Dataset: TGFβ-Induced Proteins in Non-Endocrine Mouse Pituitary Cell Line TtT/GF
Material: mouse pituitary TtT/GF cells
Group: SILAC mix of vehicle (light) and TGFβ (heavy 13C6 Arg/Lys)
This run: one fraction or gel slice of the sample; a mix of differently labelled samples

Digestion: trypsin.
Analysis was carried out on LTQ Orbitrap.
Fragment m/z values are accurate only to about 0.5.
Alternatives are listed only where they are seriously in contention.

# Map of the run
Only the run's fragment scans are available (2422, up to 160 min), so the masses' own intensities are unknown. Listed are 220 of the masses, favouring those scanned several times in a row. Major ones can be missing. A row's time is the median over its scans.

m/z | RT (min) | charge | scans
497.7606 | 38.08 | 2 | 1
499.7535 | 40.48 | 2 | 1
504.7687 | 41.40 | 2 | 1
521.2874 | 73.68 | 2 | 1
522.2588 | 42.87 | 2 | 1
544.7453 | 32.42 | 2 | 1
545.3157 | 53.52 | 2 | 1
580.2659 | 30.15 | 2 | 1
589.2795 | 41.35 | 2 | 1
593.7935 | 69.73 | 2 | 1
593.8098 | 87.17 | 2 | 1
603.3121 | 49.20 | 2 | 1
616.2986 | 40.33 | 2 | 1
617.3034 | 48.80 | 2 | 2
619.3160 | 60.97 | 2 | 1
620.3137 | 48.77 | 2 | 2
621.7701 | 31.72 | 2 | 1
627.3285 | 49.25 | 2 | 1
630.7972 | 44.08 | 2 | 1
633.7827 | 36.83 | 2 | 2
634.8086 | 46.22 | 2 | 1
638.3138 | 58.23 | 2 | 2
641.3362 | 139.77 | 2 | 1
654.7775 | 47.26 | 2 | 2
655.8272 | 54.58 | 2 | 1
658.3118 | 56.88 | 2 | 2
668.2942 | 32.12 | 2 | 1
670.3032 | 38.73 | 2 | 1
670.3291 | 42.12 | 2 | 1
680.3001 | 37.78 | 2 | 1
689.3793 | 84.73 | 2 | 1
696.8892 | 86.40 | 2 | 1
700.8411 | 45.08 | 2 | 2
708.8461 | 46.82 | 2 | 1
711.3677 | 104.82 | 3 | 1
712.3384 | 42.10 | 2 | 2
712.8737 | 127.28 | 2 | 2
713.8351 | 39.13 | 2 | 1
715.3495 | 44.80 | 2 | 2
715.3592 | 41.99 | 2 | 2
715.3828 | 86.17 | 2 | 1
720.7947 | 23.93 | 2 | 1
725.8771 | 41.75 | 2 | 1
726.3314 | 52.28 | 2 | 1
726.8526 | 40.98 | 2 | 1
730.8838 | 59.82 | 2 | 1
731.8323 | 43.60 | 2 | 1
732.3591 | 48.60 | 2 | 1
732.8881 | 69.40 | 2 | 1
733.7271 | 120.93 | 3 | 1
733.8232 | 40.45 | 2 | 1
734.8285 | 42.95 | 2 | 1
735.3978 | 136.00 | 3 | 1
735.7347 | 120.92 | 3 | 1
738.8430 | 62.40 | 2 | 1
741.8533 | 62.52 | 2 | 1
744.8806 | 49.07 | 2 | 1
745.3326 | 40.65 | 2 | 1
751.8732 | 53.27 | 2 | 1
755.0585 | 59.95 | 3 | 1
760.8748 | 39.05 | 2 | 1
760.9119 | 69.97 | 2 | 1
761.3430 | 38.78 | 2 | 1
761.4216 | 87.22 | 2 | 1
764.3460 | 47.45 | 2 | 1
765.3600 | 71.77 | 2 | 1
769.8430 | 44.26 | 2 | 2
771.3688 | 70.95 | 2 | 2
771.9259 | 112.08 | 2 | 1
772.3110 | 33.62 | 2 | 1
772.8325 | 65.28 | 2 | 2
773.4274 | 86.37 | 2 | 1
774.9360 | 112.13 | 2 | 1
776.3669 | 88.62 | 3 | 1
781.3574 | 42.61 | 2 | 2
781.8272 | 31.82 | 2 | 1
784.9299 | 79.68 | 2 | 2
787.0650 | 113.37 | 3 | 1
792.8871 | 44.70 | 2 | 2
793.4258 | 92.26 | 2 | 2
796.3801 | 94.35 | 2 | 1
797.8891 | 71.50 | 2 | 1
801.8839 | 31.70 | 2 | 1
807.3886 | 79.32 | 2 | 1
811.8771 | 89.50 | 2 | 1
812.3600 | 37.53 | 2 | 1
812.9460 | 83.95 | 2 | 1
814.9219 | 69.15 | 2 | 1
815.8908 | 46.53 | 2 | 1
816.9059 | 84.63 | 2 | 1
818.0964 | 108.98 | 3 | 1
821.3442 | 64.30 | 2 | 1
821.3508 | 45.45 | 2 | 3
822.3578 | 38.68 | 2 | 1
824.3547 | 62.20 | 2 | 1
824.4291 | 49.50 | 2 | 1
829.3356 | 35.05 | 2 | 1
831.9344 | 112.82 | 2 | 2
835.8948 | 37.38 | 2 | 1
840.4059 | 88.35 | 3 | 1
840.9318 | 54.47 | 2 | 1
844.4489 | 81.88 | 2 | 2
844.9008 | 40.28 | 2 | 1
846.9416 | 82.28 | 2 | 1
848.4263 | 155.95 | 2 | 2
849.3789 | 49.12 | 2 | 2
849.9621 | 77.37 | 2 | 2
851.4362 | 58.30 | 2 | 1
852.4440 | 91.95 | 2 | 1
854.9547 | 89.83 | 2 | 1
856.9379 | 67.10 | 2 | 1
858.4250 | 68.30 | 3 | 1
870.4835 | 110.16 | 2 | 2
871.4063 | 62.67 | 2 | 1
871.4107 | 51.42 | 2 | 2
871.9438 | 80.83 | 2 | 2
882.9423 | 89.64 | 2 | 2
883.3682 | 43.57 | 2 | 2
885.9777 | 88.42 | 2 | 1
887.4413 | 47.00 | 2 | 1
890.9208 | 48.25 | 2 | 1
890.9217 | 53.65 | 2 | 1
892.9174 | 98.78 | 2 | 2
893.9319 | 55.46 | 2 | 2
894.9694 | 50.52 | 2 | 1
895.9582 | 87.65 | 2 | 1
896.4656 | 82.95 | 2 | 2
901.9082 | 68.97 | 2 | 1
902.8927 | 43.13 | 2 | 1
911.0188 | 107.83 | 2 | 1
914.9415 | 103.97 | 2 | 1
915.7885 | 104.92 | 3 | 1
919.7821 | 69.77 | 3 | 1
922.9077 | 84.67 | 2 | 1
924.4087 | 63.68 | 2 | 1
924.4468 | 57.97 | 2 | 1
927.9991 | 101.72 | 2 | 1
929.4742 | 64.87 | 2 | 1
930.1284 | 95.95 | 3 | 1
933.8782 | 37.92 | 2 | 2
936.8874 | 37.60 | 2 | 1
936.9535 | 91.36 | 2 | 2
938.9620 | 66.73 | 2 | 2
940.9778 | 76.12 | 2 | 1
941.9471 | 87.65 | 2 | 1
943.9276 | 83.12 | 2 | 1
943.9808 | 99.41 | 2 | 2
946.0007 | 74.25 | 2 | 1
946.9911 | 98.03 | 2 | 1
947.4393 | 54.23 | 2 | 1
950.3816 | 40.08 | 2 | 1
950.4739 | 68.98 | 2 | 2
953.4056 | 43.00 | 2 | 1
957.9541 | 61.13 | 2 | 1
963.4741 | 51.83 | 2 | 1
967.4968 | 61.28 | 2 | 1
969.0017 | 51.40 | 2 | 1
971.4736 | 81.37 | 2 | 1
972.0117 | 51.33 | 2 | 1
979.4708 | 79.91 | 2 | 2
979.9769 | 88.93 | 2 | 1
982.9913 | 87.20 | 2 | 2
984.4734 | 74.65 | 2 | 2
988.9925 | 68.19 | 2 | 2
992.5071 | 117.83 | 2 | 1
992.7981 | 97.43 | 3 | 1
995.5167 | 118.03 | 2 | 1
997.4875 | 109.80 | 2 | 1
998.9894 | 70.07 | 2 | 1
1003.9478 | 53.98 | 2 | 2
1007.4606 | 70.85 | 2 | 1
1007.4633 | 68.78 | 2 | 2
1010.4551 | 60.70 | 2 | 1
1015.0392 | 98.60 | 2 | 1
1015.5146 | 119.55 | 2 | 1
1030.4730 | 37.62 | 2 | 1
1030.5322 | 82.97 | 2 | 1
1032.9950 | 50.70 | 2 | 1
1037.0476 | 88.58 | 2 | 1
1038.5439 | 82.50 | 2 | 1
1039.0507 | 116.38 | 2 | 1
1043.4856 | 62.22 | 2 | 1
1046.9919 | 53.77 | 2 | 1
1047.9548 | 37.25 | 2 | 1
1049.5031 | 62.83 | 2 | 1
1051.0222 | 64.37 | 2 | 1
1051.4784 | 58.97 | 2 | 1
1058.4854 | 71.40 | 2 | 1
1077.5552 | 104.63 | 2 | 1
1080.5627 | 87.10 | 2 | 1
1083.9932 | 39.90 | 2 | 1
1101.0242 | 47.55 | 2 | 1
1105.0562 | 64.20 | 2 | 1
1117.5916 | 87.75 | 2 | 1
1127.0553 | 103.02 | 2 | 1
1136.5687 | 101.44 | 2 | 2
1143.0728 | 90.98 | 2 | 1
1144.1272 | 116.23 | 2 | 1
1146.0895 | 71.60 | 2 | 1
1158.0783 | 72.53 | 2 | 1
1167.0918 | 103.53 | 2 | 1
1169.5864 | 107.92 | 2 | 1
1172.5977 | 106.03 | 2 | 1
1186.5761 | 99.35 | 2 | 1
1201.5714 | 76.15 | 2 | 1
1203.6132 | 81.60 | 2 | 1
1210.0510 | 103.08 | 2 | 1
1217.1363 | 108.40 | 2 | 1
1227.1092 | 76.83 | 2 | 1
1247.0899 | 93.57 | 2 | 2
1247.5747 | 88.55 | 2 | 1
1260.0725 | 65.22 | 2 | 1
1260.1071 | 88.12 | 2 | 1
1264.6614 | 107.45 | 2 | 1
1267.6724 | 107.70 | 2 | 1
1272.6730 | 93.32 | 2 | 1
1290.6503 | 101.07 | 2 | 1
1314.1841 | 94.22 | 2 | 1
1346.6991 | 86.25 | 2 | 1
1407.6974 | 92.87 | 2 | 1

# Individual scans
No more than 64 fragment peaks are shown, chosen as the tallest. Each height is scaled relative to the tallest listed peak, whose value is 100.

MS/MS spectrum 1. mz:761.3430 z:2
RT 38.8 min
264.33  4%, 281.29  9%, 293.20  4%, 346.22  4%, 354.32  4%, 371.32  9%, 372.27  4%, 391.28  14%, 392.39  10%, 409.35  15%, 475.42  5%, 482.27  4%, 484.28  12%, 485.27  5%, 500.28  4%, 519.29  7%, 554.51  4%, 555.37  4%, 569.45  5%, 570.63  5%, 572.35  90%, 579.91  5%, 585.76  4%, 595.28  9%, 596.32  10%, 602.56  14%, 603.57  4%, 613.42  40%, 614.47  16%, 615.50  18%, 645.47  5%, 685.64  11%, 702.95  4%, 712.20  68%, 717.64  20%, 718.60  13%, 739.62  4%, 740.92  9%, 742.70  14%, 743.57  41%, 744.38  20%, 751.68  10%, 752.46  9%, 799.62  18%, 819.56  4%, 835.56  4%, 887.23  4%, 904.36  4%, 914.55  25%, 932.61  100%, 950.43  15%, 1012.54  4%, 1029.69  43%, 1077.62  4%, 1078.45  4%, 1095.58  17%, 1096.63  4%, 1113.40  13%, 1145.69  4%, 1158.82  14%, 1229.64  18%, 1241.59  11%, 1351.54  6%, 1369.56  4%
Possible identities:
#1 EYAEDDNIYQQK(+6.02)	secure
Source protein: Ubiquitin thioesterase OTUB1 (Otub1, Q7TQI3)
Labelled peaks: y2-NH3 at 264.33, y2 at 281.29, b2 at 293.20, b3-H2O at 346.22, y3-H2O at 391.28, y3 at 409.35, b4-H2O at 475.42, y4-H2O at 554.51, y4-NH3 at 555.37, y4 at 572.35, y9(2+) at 579.91, y10(2+) at 615.50, y5 at 685.64, y6 at 799.62, b7-H2O at 819.56, y7 at 914.55, b8-H2O at 932.61, b8 at 950.43, y8-NH3 at 1012.54, y8 at 1029.69, b9-H2O at 1095.58, b9 at 1113.40, y9 at 1158.82, y10 at 1229.64, b10 at 1241.59, b11-H2O at 1351.54, b11 at 1369.56

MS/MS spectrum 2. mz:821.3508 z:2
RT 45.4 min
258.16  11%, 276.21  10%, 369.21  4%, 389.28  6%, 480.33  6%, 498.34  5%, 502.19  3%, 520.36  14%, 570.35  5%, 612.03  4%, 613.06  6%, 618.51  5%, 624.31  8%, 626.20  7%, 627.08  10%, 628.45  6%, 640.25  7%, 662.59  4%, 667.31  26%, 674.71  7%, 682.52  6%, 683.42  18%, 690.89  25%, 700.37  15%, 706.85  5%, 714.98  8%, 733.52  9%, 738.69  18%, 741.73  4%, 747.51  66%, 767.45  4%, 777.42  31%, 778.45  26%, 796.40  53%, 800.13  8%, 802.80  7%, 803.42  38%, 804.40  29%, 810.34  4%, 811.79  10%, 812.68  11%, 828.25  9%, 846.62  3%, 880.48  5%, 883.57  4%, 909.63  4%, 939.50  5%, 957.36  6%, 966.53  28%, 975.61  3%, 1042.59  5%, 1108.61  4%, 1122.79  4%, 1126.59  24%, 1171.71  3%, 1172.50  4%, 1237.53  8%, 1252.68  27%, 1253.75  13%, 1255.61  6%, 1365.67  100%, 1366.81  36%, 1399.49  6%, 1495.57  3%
Possible identities:
#1 ELGSEC(+57.02)GIEFDEEK	secure
Source protein: Dolichyl-diphosphooligosaccharide--protein glycosyltransferase 48 kDa subunit (Ddost, O54734)
Labelled peaks: y2-H2O at 258.16, y2 at 276.21, b4-H2O at 369.21, b5-H2O at 498.34, y4 at 520.36, y10(2+) at 628.45, y5 at 667.31, y12(2+) at 700.37, b7 at 733.52, y6 at 796.40, precursor-H2O(2+) at 812.68, y7 at 909.63, y8 at 966.53, b9 at 975.61, y9-H2O at 1108.61, y9 at 1126.59, y10 at 1255.61

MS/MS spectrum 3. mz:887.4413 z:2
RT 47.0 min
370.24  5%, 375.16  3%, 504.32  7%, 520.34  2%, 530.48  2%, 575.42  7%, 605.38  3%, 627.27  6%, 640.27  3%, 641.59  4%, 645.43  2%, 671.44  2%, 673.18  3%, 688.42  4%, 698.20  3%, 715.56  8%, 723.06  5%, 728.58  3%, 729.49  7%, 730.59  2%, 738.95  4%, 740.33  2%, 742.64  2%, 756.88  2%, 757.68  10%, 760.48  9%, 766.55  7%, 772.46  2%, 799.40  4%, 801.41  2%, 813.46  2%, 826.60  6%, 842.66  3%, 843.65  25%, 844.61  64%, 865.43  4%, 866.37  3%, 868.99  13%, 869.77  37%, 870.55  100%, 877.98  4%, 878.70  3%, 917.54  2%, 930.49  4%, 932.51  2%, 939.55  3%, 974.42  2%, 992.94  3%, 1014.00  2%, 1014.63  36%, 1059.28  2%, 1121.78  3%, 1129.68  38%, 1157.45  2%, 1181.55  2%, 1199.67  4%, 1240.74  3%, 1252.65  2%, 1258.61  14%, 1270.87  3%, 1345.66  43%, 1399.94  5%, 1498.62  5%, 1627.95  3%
Possible identities:
#1 LESVSEDPTQLAEVEK	secure
Source protein: N-terminal kinase-like protein (Scyl1, Q9EQC5)
Labelled peaks: y3 at 375.16, y4 at 504.32, y5 at 575.42, b6 at 645.43, y6-NH3 at 671.44, y6 at 688.42, y13(2+) at 723.06, y14-H2O(2+) at 757.68, b7 at 760.48, y14(2+) at 766.55, precursor-H2O(2+) at 878.70, y8 at 917.54, a9 at 930.49, y9 at 1014.63, y10 at 1129.68, b11-H2O at 1181.55, b11 at 1199.67, y11-H2O at 1240.74, b12-H2O at 1252.65, y11 at 1258.61, y12 at 1345.66, b15 at 1627.95

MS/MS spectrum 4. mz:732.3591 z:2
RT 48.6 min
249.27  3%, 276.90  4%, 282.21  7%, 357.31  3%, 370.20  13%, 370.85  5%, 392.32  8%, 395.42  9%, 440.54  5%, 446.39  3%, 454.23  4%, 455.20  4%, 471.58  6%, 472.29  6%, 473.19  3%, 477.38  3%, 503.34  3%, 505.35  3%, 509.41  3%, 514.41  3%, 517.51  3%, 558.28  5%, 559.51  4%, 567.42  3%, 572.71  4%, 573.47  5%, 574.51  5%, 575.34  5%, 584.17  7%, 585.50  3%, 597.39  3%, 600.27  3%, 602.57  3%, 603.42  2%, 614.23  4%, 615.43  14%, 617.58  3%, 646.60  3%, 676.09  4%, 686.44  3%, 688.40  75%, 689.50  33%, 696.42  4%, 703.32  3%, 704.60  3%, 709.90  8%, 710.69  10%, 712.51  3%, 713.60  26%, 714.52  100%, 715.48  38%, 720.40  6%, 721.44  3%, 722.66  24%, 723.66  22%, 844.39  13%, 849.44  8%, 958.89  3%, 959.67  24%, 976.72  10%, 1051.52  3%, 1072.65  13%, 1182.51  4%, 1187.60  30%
Possible identities:
#1 LYDLDNDGYITR(+6.02)	secure
Source protein: Neuronal calcium sensor 1 (Ncs1, Q8BNY6)
Labelled peaks: a2 at 249.27, y2 at 282.21, b3 at 392.32, y3 at 395.42, a4 at 477.38, b4 at 505.35, y4 at 558.28, y5-H2O at 597.39, y5 at 615.43, y6-H2O at 712.51, y7 at 844.39, b7 at 849.44, y8 at 959.67, b9-H2O at 1051.52, y9 at 1072.65, b10 at 1182.51, y10 at 1187.60

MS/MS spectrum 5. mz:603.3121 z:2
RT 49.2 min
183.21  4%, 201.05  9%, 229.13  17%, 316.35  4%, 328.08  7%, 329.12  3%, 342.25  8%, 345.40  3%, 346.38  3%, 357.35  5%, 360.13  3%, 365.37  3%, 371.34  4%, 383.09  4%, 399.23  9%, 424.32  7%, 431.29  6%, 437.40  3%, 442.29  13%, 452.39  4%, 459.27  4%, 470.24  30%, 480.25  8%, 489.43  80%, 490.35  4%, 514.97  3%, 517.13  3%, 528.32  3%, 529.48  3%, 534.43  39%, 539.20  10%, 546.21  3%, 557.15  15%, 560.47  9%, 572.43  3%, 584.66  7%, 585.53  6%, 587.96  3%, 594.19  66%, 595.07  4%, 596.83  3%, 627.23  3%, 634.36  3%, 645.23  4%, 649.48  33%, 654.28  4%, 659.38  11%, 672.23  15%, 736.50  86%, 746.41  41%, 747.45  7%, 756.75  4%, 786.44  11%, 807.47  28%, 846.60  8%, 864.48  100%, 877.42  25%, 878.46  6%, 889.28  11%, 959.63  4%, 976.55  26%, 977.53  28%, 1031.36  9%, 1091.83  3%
Possible identities:
#1 DILGASDPYVR	secure
Source protein: E3 ubiquitin-protein ligase NEDD4 (Nedd4, P46935)
Labelled peaks: a2 at 201.05, b2 at 229.13, b3 at 342.25, a4 at 371.34, b4 at 399.23, y3 at 437.40, a5 at 442.29, b5-H2O at 452.39, b5 at 470.24, y9-H2O(2+) at 480.25, y9(2+) at 489.43, y4 at 534.43, b6-H2O at 539.20, b6 at 557.15, precursor-H2O(2+) at 594.19, y5 at 649.48, b7-H2O at 654.28, b7 at 672.23, y6 at 736.50, y7 at 807.47, y8 at 864.48, y9-H2O at 959.63, y9 at 977.53, b10 at 1031.36

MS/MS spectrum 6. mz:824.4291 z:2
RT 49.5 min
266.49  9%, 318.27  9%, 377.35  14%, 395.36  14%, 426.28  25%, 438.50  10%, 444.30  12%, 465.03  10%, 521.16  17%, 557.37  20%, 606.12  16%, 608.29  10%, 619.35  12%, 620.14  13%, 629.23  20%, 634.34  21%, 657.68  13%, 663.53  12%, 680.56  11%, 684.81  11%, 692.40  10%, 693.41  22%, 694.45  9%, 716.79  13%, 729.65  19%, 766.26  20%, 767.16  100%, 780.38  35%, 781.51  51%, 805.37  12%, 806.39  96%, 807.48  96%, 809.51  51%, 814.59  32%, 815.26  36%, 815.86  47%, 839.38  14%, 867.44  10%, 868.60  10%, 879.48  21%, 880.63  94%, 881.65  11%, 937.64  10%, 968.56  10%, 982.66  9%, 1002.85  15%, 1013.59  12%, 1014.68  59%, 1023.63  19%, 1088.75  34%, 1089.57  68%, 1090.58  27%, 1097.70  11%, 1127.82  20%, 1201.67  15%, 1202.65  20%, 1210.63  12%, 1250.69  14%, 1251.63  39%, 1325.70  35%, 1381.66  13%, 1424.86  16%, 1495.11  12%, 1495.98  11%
Possible identities:
#1 DFEELK(+6.02)AEEIDVAK(+6.02)	secure
Source protein: Microtubule-associated protein 1B (Map1b, P14873)
Labelled peaks: b4 at 521.16, y11(2+) at 629.23, b5 at 634.34, b11(2+) or y6-NH3 at 663.53, y6 at 680.56, y12(2+) at 693.41, y13(2+) at 767.16, y7 at 809.51, precursor-H2O(2+) at 815.86, b7 at 839.38, y8 at 880.63, y8 M+1 at 881.65, b8 at 968.56, y9 at 1014.68, b9 at 1097.70, y10 at 1127.82, b10 at 1210.63, b11 at 1325.70, b12 at 1424.86

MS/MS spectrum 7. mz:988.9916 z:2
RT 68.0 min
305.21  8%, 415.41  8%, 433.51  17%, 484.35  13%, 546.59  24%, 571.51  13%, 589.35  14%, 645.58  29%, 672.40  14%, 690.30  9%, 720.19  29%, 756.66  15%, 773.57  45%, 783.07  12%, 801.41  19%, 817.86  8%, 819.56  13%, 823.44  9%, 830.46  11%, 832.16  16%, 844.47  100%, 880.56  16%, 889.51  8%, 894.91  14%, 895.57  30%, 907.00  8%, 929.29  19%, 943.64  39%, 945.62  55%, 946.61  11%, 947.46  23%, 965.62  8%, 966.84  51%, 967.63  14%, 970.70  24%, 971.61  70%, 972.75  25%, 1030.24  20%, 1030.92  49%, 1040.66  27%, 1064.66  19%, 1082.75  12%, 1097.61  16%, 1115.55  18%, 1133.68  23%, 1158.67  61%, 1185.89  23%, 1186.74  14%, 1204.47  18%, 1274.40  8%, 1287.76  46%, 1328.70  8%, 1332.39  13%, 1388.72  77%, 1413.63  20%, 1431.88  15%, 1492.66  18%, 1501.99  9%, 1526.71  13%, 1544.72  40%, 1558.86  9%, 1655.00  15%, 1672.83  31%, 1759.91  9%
Possible identities:
#1 TDDSGLTEQSVAQVLQSAK	secure
Source protein: Coatomer subunit zeta-2 (Copz2, Q9JHH9)
Labelled peaks: y3 at 305.21, y4-H2O at 415.41, y4 at 433.51, y5 at 546.59, b6 at 589.35, y6 at 645.58, b7-H2O at 672.40, b7 at 690.30, y7 at 773.57, b8-H2O at 801.41, b8 at 819.56, y16(2+) at 823.44, y8 at 844.47, y9 at 943.64, b9 at 947.46, y10 at 1030.92, b11-H2O at 1115.55, b11 at 1133.68, y11 at 1158.67, b12 at 1204.47, y12 at 1287.76, y13 at 1388.72, b14-H2O at 1413.63, b14 at 1431.88, y14 at 1501.99, b15-H2O at 1526.71, b15 at 1544.72, y15 at 1558.86, b16-H2O at 1655.00, b16 at 1672.83, b17 at 1759.91

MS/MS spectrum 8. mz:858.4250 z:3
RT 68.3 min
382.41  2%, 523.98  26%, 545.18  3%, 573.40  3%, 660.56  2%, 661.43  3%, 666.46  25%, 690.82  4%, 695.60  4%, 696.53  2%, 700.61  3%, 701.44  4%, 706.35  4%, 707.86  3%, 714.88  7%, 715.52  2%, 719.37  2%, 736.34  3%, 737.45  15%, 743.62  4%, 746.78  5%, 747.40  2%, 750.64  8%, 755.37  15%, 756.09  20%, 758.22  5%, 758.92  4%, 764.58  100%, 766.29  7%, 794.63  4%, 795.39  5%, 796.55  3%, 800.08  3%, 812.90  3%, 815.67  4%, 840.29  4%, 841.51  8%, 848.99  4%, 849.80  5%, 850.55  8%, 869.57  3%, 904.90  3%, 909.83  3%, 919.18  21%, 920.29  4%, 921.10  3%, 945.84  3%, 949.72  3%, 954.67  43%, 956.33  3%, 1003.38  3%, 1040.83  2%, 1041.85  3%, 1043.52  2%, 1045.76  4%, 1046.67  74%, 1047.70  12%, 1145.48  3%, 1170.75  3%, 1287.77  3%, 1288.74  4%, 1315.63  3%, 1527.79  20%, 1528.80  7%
Possible identities:
#1 FNDEHIPDSPYLVPVIAPSDDAR(+6.02)	probable
Source protein: Filamin-B (Flnb, Q80X90)
Labelled peaks: y10(2+) at 523.98, y11(2+) at 573.40, y6 at 666.46, b12(2+) at 714.88, y7 at 737.45, b13-H2O(2+) at 755.37, b13(2+) at 764.58, b14(2+) at 812.90, y8 at 850.55, b16(2+) at 919.18, y9 at 949.72, b17(2+) at 954.67, y10 at 1046.67, y10 M+1 at 1047.70, b11 at 1315.63, b13 at 1527.79, b13 M+1 at 1528.80

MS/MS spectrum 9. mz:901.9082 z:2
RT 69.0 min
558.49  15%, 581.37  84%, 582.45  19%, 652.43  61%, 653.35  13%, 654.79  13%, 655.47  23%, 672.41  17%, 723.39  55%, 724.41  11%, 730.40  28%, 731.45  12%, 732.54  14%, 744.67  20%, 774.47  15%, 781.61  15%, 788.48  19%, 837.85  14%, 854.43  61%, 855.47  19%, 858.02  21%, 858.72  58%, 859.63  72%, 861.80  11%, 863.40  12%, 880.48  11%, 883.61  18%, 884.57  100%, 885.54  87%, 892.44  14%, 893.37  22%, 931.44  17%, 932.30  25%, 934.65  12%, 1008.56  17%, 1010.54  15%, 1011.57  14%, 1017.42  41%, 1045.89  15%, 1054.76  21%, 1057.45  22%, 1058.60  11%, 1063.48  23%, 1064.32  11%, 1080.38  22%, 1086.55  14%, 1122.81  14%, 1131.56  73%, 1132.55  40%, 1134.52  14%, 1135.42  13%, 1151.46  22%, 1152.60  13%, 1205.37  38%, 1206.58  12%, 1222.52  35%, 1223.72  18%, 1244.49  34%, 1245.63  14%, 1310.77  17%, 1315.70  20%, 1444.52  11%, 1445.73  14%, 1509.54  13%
Possible identities:
#1 LNMEAINYMAADGDFK	secure
Source protein: Galectin-1 (Lgals1, P16045)
Labelled peaks: y5 at 581.37, y5 M+1 at 582.45, y6 at 652.43, y6 M+1 at 653.35, b6-NH3 at 655.47, b6 at 672.41, y7 at 723.39, y7 M+1 at 724.41, y14(2+) at 788.48, y8 at 854.43, y8 M+1 at 855.47, b8-H2O at 931.44, y9 at 1017.42, b9-NH3 at 1063.48, b9-NH3 M+1 at 1064.32, b9 at 1080.38, y10 at 1131.56, y10 M+1 at 1132.55, b10-NH3 at 1134.52, b10 at 1151.46, b10 M+1 at 1152.60, b11 at 1222.52, b11 M+1 at 1223.72, y11 at 1244.49, y11 M+1 at 1245.63, y12 at 1315.70, y13 at 1444.52, b14 at 1509.54

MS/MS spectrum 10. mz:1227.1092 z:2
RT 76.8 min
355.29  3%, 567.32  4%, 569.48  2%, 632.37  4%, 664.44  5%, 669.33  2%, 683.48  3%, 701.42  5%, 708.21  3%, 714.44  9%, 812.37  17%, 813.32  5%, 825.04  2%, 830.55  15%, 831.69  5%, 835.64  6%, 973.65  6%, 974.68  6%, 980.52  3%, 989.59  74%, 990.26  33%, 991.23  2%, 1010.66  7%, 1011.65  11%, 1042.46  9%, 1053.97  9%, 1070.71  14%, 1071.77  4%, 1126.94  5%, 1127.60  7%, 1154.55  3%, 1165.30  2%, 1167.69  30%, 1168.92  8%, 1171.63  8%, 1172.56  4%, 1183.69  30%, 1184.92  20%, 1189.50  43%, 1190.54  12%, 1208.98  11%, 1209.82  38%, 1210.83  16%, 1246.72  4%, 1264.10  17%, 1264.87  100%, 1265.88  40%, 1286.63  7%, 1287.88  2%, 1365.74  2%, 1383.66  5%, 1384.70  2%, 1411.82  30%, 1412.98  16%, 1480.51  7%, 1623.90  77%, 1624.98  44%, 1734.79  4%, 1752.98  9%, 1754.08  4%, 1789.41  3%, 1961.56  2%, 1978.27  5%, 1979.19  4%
Possible identities:
#1 EAFQPQEPDFPPPPPDLEQLR(+6.02)	secure
Source protein: Vinculin (Vcl, Q64727)
Labelled peaks: y5 at 664.44, b6-H2O at 683.48, b6 at 701.42, b7-H2O at 812.37, b7 at 830.55, b7 M+1 at 831.69, y8 at 973.65, y17-H2O(2+) at 980.52, y17(2+) at 989.59, b9 at 1042.46, y18(2+) at 1053.97, y9 at 1070.71, y9 M+1 at 1071.77, y10 at 1167.69, b10-H2O at 1171.63, b10 at 1189.50, b10 M+1 at 1190.54, y11-H2O at 1246.72, y11 at 1264.87, y11 M+1 at 1265.88, b11 at 1286.63, b12-H2O at 1365.74, b12 at 1383.66, b12 M+1 at 1384.70, y12 at 1411.82, y12 M+1 at 1412.98, y14 at 1623.90, y14 M+1 at 1624.98, y15 at 1752.98, y15 M+1 at 1754.08

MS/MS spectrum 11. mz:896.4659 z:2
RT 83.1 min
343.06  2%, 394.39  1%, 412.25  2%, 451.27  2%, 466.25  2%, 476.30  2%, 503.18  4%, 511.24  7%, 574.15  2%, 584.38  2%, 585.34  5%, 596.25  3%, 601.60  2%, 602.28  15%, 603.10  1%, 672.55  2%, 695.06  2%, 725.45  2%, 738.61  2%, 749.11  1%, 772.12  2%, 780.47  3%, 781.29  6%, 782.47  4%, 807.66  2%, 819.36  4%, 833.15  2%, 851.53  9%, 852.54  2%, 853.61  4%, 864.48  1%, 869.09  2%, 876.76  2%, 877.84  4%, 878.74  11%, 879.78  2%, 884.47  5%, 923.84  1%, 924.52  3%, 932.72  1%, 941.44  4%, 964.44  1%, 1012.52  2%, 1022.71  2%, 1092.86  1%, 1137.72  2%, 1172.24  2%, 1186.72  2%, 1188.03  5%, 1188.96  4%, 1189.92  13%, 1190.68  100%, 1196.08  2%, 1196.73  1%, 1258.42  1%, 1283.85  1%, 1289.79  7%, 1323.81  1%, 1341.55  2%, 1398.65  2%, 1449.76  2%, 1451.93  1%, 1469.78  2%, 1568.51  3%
Possible identities:
#1 DLNC(+57.02)VPEIADTLGAVAK(+6.02)	secure
Source protein: Protein arginine N-methyltransferase 5 (Prmt5, Q8CIG8)
Labelled peaks: b3 at 343.06, y5 at 451.27, b4 at 503.18, a5 at 574.15, b5-NH3 at 585.34, b5 at 602.28, b5 M+1 at 603.10, y14(2+) at 725.45, y8 at 780.47, y9 at 851.53, y9 M+1 at 852.54, b8-NH3 at 924.52, b8 at 941.44, b9 at 1012.52, y12 at 1190.68, y13 at 1289.79, b12 at 1341.55, b13 at 1398.65, y14 at 1449.76, b14 at 1469.78

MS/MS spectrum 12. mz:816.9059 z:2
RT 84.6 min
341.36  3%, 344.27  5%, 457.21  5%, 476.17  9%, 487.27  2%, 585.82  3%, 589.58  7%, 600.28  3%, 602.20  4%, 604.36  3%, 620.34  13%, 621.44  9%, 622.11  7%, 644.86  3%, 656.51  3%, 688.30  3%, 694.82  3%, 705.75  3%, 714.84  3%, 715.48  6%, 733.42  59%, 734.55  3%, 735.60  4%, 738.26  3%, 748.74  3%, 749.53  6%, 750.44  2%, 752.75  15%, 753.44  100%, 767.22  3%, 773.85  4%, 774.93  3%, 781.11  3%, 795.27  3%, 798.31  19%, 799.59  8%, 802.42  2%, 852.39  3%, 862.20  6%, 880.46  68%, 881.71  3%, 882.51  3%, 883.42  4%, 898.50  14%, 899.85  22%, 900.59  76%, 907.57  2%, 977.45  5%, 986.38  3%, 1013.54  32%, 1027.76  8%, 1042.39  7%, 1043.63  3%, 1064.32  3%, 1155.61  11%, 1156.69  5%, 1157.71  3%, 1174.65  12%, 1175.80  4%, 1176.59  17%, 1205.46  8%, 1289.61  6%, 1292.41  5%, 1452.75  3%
Possible identities:
#1 DEVLYLFPSDLC(+57.02)R(+6.02)	secure
Source protein: Lysosome membrane protein 2 (Scarb2, O35114)
Labelled peaks: b3 at 344.27, b4 at 457.21, b5 at 620.34, b6-H2O at 715.48, b6 at 733.42, b6 M+1 at 734.55, y6 at 753.44, b7 at 880.46, y7-H2O at 882.51, y7-NH3 at 883.42, y7 at 900.59, b8 at 977.45, y8 at 1013.54, y9 at 1176.59, y10 at 1289.61, b12 at 1452.75

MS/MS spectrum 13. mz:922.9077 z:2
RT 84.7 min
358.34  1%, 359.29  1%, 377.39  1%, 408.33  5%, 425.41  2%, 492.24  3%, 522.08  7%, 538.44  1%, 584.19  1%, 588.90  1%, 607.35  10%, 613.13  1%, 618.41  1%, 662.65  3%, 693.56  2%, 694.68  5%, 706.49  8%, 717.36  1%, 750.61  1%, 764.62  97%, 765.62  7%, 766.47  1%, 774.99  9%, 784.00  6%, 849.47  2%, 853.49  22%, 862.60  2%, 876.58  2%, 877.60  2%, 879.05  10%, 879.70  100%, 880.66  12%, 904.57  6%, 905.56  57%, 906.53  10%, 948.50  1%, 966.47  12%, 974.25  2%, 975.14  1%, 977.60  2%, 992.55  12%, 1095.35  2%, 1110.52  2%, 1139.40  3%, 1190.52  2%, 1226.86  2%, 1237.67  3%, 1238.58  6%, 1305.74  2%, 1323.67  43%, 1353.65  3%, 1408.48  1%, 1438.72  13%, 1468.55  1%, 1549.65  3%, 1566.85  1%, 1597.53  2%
Possible identities:
#1 FMQDPMEIFVDDETK	secure
Source protein: Spliceosome RNA helicase Ddx39b (Ddx39b, Q9Z1N5)
Labelled peaks: y4 at 492.24, b4 at 522.08, y5 at 607.35, y11(2+) at 662.65, y6 at 706.49, y13-H2O(2+) at 774.99, y13(2+) at 784.00, y7 at 853.49, b7 at 879.70, b7 M+1 at 880.66, y8 at 966.47, b8 at 992.55, b9 at 1139.40, y10 at 1226.86, b10 at 1238.58, y11 at 1323.67, b11 at 1353.65, y12 at 1438.72, y13-NH3 at 1549.65, b13 at 1597.53

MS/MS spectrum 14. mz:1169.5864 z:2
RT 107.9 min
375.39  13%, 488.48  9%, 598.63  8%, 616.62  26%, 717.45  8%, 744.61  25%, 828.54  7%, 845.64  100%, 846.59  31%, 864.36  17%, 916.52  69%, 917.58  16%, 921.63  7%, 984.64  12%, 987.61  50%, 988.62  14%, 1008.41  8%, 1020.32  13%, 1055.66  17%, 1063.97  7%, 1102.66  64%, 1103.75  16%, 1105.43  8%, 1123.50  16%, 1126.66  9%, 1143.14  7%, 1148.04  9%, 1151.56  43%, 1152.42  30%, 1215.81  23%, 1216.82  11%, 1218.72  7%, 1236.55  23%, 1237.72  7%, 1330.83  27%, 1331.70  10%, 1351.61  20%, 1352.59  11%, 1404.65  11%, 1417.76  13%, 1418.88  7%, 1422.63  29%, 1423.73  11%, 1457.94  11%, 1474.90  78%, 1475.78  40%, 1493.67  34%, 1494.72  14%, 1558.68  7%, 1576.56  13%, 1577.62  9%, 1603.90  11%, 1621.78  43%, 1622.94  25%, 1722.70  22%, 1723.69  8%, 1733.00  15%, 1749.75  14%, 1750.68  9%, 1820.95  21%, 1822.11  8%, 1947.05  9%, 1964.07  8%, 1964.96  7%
Possible identities:
#1 EVAAFAQFGSDLDAATQQLLSR	secure
Source protein: ATP synthase F(1) complex subunit alpha, mitochondrial (Atp5f1a, Q03265)
Labelled peaks: y3 at 375.39, y4 at 488.48, y5 at 616.62, b7 at 717.45, y6 at 744.61, y7-NH3 at 828.54, y7 at 845.64, y7 M+1 at 846.59, b8 at 864.36, y8 at 916.52, y8 M+1 at 917.58, b9 at 921.63, y18(2+) at 984.64, y9 at 987.61, y9 M+1 at 988.62, b10 at 1008.41, y19(2+) at 1020.32, y20(2+) at 1055.66, y10 at 1102.66, y10 M+1 at 1103.75, b11 at 1123.50, y11 at 1215.81, y11 M+1 at 1216.82, b12-H2O at 1218.72, b12 at 1236.55, b12 M+1 at 1237.72, y12 at 1330.83, y12 M+1 at 1331.70, b13 at 1351.61, b13 M+1 at 1352.59, b14-H2O at 1404.65, y13 at 1417.76, y13 M+1 at 1418.88, b14 at 1422.63, b14 M+1 at 1423.73, y14 at 1474.90, y14 M+1 at 1475.78, b15 at 1493.67, b15 M+1 at 1494.72, y15-H2O at 1603.90, y15 at 1621.78, y15 M+1 at 1622.94, b17 at 1722.70, b17 M+1 at 1723.69, y16 at 1749.75, y16 M+1 at 1750.68, y17 at 1820.95, y17 M+1 at 1822.11, b19-NH3 at 1947.05, b19 at 1964.07, b19 M+1 at 1964.96

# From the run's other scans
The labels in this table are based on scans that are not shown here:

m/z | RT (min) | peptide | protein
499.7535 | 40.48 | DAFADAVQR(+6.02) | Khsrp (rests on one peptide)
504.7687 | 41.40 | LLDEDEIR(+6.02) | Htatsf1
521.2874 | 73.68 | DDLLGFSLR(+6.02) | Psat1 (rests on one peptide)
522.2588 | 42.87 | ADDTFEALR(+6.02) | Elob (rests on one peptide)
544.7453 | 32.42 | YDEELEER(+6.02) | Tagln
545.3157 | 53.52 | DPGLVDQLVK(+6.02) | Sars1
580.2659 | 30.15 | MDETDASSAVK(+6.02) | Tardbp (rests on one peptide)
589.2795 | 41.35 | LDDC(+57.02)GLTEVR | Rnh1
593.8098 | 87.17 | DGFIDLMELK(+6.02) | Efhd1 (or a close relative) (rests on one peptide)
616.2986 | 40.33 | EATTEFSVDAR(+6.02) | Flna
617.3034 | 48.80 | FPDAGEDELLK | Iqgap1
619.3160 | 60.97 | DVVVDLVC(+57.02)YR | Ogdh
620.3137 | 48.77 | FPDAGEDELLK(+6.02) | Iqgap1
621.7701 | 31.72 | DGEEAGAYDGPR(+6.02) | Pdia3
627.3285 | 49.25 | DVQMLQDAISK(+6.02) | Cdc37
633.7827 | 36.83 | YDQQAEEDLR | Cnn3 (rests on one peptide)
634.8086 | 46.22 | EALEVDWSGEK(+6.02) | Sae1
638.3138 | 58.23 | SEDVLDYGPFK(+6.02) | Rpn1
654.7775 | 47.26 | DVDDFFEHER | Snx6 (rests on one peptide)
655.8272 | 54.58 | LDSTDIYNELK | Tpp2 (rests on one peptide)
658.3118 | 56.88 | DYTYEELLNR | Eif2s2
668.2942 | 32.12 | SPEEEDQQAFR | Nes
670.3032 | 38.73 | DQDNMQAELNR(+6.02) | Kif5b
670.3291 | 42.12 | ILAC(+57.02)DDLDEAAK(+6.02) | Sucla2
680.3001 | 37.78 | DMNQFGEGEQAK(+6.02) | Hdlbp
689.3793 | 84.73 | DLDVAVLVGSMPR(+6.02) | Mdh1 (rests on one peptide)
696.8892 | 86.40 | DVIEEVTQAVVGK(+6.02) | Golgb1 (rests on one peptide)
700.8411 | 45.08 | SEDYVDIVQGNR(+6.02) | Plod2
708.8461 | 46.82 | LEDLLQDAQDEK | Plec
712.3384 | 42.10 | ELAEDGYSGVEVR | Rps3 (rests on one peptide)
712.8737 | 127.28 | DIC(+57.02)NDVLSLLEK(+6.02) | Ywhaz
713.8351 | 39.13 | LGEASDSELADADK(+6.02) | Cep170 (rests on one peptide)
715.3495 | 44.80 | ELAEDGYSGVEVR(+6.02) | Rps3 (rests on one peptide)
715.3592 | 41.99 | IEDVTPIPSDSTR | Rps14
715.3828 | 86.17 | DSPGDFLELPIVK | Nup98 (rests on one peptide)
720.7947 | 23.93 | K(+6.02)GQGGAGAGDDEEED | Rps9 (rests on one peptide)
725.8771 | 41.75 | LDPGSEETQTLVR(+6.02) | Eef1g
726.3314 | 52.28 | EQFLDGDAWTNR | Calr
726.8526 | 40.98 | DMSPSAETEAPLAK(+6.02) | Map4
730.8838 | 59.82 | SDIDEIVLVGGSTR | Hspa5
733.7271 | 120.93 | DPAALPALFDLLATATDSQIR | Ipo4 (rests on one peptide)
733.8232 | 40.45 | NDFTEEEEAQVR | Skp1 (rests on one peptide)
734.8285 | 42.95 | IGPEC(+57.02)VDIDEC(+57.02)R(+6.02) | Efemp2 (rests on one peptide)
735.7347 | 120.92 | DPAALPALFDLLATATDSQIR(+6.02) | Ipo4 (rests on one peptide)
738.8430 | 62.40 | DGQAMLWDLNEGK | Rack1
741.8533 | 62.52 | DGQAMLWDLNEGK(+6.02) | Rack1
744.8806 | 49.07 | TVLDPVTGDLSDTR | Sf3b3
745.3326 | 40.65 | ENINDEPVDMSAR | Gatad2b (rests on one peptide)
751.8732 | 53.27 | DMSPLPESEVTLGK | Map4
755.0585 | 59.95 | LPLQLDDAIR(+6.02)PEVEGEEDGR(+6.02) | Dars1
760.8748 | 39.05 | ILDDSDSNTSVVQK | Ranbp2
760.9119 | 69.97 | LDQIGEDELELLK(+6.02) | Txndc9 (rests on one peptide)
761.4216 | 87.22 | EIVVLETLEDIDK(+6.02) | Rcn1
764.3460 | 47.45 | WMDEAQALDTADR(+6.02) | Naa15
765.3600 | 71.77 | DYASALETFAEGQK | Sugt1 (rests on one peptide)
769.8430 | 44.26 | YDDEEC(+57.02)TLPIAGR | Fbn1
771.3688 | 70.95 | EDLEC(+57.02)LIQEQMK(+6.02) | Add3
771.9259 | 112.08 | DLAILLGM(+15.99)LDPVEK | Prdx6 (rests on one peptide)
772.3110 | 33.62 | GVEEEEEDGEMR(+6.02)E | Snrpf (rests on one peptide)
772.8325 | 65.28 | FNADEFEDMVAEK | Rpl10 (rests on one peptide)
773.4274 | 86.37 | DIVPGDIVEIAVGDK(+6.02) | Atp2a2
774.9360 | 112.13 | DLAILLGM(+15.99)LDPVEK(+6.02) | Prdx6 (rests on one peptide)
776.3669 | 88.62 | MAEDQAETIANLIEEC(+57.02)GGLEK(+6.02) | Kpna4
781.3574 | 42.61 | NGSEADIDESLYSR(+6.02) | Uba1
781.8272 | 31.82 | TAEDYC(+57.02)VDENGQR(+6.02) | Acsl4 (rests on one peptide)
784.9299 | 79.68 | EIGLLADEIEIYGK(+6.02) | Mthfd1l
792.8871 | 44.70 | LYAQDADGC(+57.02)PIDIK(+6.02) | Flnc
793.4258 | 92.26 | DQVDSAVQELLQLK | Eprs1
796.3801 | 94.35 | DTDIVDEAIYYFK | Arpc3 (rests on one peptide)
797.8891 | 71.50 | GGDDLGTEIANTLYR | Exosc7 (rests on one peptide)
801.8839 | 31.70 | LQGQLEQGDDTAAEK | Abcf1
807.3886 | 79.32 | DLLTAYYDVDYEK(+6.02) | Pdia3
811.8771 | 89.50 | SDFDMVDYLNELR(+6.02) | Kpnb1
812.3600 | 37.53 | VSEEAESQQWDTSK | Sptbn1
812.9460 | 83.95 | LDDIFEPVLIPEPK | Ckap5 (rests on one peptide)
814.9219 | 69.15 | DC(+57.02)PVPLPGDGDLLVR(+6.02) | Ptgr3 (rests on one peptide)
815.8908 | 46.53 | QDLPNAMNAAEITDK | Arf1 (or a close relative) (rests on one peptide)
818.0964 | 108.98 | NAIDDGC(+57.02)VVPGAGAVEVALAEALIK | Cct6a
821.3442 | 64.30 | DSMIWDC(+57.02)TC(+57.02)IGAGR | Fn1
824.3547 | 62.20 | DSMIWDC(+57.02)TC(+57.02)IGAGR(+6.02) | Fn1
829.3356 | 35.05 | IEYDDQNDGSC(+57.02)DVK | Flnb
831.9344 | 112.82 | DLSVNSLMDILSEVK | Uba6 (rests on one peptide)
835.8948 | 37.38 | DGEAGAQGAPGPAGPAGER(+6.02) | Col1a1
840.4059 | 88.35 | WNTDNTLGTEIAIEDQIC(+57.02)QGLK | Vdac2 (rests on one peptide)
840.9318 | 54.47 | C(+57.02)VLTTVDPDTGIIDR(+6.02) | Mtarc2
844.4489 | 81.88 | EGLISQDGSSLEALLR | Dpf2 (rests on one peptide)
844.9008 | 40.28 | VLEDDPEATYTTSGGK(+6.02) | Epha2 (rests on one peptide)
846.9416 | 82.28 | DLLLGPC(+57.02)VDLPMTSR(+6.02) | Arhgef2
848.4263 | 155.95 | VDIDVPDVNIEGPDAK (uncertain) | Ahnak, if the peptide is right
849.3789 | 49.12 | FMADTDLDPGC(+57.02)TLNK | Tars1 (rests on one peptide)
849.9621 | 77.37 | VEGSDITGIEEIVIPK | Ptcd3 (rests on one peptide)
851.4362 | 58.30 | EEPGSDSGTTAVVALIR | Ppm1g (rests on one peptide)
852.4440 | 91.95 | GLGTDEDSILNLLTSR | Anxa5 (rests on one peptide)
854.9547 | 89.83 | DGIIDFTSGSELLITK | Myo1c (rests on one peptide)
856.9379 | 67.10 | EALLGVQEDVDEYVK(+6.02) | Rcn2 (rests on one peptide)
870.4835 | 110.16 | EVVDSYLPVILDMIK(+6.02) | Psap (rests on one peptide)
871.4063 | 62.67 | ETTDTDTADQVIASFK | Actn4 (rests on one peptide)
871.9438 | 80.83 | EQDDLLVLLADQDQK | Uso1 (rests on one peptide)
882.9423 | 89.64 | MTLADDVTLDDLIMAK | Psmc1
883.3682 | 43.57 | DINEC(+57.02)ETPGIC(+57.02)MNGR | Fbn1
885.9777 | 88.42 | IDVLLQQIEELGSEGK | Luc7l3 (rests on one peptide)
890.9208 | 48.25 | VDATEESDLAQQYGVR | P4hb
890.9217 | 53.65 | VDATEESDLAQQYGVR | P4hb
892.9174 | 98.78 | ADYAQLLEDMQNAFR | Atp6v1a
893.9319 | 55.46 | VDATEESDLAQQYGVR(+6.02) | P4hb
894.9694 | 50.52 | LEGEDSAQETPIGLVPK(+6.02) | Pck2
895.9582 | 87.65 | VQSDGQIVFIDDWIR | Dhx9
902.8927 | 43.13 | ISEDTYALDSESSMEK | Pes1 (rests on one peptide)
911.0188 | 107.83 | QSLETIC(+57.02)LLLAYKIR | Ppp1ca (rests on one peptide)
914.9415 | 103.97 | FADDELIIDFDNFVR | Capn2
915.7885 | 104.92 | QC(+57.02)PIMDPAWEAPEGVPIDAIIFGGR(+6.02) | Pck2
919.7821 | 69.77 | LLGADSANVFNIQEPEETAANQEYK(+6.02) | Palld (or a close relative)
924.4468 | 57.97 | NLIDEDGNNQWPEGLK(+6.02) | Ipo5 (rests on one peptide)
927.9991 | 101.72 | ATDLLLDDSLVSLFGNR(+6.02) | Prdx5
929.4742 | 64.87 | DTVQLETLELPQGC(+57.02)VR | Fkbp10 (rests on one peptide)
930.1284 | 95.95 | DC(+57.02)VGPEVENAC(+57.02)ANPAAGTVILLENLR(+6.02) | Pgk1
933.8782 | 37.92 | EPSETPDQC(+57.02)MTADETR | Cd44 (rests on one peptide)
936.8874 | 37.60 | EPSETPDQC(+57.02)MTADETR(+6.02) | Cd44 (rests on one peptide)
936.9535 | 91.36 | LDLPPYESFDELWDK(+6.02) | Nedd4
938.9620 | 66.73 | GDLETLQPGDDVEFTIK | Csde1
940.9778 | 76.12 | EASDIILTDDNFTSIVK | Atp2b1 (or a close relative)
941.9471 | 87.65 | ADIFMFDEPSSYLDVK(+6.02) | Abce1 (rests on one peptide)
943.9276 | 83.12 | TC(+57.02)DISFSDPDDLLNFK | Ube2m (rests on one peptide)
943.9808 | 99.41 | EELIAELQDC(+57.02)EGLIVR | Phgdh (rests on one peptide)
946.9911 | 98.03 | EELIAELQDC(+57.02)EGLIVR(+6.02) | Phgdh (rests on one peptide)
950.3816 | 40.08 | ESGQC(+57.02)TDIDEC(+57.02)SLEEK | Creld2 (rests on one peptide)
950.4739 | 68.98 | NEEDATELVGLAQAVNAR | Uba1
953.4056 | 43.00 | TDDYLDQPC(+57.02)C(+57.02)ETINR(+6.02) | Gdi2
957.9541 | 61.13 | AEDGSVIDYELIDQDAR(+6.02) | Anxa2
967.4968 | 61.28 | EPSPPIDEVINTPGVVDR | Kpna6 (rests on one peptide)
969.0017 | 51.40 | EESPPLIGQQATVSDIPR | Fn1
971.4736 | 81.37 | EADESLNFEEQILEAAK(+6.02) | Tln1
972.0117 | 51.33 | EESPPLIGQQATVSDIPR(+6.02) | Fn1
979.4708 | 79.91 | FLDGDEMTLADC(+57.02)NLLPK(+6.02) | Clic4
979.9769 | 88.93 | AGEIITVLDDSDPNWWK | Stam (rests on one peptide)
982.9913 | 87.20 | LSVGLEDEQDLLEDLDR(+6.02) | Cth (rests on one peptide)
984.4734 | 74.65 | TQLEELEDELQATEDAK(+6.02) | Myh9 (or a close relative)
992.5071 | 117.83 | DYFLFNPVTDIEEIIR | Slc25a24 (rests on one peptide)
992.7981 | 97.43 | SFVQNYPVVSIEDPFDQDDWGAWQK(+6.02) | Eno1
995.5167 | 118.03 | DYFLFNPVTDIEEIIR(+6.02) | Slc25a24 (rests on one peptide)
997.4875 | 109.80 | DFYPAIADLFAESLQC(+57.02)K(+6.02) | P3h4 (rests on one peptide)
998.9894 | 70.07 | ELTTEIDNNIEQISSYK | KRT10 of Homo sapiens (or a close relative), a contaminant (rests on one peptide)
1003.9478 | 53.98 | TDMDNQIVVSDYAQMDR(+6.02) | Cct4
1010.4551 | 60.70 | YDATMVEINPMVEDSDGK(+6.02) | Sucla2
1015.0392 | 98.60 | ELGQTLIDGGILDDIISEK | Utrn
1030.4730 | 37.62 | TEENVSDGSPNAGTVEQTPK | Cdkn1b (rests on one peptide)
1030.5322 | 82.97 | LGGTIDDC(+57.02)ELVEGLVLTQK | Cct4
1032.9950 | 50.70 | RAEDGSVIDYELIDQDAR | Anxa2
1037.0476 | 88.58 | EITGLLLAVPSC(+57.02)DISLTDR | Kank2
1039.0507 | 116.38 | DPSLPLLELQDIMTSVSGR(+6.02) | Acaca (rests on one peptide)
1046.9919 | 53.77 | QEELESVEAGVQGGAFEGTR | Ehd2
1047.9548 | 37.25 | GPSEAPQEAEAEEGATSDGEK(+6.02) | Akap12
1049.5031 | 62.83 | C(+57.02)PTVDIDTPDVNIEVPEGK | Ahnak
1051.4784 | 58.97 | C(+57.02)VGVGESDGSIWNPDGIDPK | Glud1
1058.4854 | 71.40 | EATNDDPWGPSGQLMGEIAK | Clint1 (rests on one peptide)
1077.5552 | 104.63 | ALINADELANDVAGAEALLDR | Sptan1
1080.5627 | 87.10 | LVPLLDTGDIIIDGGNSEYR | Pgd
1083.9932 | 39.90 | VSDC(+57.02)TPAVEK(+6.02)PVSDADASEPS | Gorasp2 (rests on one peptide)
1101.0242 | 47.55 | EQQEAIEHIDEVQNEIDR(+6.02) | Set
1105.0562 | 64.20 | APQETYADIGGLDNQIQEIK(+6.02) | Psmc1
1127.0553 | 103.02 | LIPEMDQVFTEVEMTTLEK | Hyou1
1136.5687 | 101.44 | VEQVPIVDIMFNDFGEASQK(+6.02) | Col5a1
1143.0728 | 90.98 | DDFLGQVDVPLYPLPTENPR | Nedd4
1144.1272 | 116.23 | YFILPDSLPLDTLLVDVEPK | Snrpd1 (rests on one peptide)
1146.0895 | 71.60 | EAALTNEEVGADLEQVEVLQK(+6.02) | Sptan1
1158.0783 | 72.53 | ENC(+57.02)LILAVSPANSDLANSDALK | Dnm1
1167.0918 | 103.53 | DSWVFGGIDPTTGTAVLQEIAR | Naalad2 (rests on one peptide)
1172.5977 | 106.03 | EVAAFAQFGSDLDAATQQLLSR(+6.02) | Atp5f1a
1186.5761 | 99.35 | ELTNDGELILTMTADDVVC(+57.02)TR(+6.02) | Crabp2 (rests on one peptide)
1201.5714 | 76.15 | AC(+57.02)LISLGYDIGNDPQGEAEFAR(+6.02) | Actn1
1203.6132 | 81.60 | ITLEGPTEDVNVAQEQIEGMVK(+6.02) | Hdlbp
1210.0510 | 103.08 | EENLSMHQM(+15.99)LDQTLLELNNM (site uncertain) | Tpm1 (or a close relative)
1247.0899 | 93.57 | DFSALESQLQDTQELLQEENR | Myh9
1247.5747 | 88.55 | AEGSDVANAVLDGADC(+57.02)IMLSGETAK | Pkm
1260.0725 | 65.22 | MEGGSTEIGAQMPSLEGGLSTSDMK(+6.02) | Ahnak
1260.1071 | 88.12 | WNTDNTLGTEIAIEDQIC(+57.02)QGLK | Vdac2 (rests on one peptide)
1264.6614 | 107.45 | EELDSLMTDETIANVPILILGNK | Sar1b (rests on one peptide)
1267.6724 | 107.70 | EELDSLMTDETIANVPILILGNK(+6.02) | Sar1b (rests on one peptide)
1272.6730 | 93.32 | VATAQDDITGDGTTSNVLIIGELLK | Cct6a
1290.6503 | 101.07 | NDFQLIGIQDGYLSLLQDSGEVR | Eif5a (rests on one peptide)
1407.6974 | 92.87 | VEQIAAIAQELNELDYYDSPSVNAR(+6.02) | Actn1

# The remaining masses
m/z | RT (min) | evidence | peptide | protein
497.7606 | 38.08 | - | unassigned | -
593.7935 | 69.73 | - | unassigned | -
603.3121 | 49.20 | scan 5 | DILGASDPYVR | Nedd4
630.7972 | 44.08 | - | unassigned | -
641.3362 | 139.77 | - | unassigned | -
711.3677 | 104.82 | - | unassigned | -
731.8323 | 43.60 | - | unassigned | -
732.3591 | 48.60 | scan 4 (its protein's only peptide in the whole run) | LYDLDNDGYITR(+6.02) | Ncs1 (rests on one peptide)
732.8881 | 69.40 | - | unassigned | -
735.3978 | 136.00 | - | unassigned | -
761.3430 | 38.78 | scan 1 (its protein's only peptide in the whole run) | EYAEDDNIYQQK(+6.02) | Otub1 (rests on one peptide)
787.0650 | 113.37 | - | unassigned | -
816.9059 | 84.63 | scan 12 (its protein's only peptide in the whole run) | DEVLYLFPSDLC(+57.02)R(+6.02) | Scarb2 (rests on one peptide)
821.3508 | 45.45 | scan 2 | ELGSEC(+57.02)GIEFDEEK | Ddost
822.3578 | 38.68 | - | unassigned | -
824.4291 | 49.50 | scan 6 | DFEELK(+6.02)AEEIDVAK(+6.02) | Map1b
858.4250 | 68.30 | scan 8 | FNDEHIPDSPYLVPVIAPSDDAR(+6.02) | Flnb
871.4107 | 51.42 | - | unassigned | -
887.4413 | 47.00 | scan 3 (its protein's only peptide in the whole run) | LESVSEDPTQLAEVEK | Scyl1 (rests on one peptide)
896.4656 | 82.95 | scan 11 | DLNC(+57.02)VPEIADTLGAVAK(+6.02) | Prmt5
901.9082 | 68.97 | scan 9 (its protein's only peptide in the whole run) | LNMEAINYMAADGDFK | Lgals1 (rests on one peptide)
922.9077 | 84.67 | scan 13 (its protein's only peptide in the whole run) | FMQDPMEIFVDDETK | Ddx39b (rests on one peptide)
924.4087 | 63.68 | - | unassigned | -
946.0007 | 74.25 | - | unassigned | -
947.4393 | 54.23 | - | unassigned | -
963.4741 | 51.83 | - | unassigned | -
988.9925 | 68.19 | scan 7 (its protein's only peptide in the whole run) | TDDSGLTEQSVAQVLQSAK | Copz2 (rests on one peptide)
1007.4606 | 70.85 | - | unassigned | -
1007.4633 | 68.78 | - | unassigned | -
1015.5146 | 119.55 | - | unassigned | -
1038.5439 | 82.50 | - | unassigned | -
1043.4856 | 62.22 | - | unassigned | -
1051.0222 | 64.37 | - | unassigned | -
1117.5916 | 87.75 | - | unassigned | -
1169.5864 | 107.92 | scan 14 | EVAAFAQFGSDLDAATQQLLSR | Atp5f1a
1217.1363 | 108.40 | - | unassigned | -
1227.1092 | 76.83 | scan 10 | EAFQPQEPDFPPPPPDLEQLR(+6.02) | Vcl
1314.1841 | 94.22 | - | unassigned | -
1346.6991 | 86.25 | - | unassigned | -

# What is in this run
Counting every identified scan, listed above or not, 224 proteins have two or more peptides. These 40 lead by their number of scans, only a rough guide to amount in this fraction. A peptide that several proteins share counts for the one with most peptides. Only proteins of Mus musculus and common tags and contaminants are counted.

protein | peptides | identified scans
Vimentin (Vim, P20152) | 5 | 65
Actin, cytoplasmic 2 (Actg1, P63260) (or a close relative) | 2 | 60
Annexin A2 (Anxa2, P07356) | 5 | 46
AHNAK nucleoprotein (Ahnak, E9Q616) | 21 | 32
Nestin (Nes, Q6P5H2) | 15 | 30
Myosin-9 (Myh9, Q8VDD5) | 14 | 28
Annexin A1 (Anxa1, P10107) | 2 | 28
Pyruvate kinase PKM (Pkm, P52480) | 4 | 26
Filamin-A (Flna, Q8BTM8) | 10 | 19
Alpha-enolase (Eno1, P17182) | 3 | 18
Filamin-B (Flnb, Q80X90) | 10 | 17
Fibronectin (Fn1, P11276) | 5 | 17
Ras GTPase-activating-like protein IQGAP1 (Iqgap1, Q9JKF1) | 6 | 16
Plectin (Plec, Q9QXS1) | 9 | 15
Spectrin beta chain, non-erythrocytic 1 (Sptbn1, Q62261) | 9 | 13
Spectrin alpha chain, non-erythrocytic 1 (Sptan1, P16546) | 9 | 13
Filamin-C (Flnc, Q8VHX6) | 7 | 13
Talin-1 (Tln1, P26039) | 7 | 13
Protein disulfide-isomerase (P4hb, P09103) | 2 | 13
Fibrillin-1 (Fbn1, Q61554) | 6 | 12
Endoplasmin (Hsp90b1, P08113) | 5 | 12
Vinculin (Vcl, Q64727) | 5 | 12
Alpha-actinin-1 (Actn1, Q7TPR4) | 4 | 10
Protein disulfide-isomerase A3 (Pdia3, P27773) | 3 | 10
Ubiquitin-like modifier-activating enzyme 1 (Uba1, Q02053) | 3 | 10
14-3-3 protein zeta/delta (Ywhaz, P63101) | 2 | 10
Cytoplasmic dynein 1 heavy chain 1 (Dync1h1, Q9JHU4) | 6 | 9
Nucleolin (Ncl, P09405) | 4 | 9
Small ribosomal subunit protein RACK1 (Rack1, P68040) | 3 | 9
ATP synthase F(1) complex subunit alpha, mitochondrial (Atp5f1a, Q03265) | 3 | 9
Phosphoenolpyruvate carboxykinase [GTP], mitochondrial (Pck2, Q8BH04) | 4 | 8
E3 ubiquitin-protein ligase NEDD4 (Nedd4, P46935) | 4 | 8
T-complex protein 1 subunit beta (Cct2, P80314) | 3 | 8
Utrophin (Utrn, E9Q6R7) | 6 | 7
60 kDa heat shock protein, mitochondrial (Hspd1, P63038) | 5 | 7
Calreticulin (Calr, P14211) | 5 | 7
Calnexin (Canx, P35564) | 4 | 7
Phosphoglycerate kinase 1 (Pgk1, P09411) | 2 | 7
Chloride intracellular channel protein 4 (Clic4, Q9QYB1) | 2 | 7
Transmembrane emp24 domain-containing protein 10 (Tmed10, Q9D1D4) | 2 | 7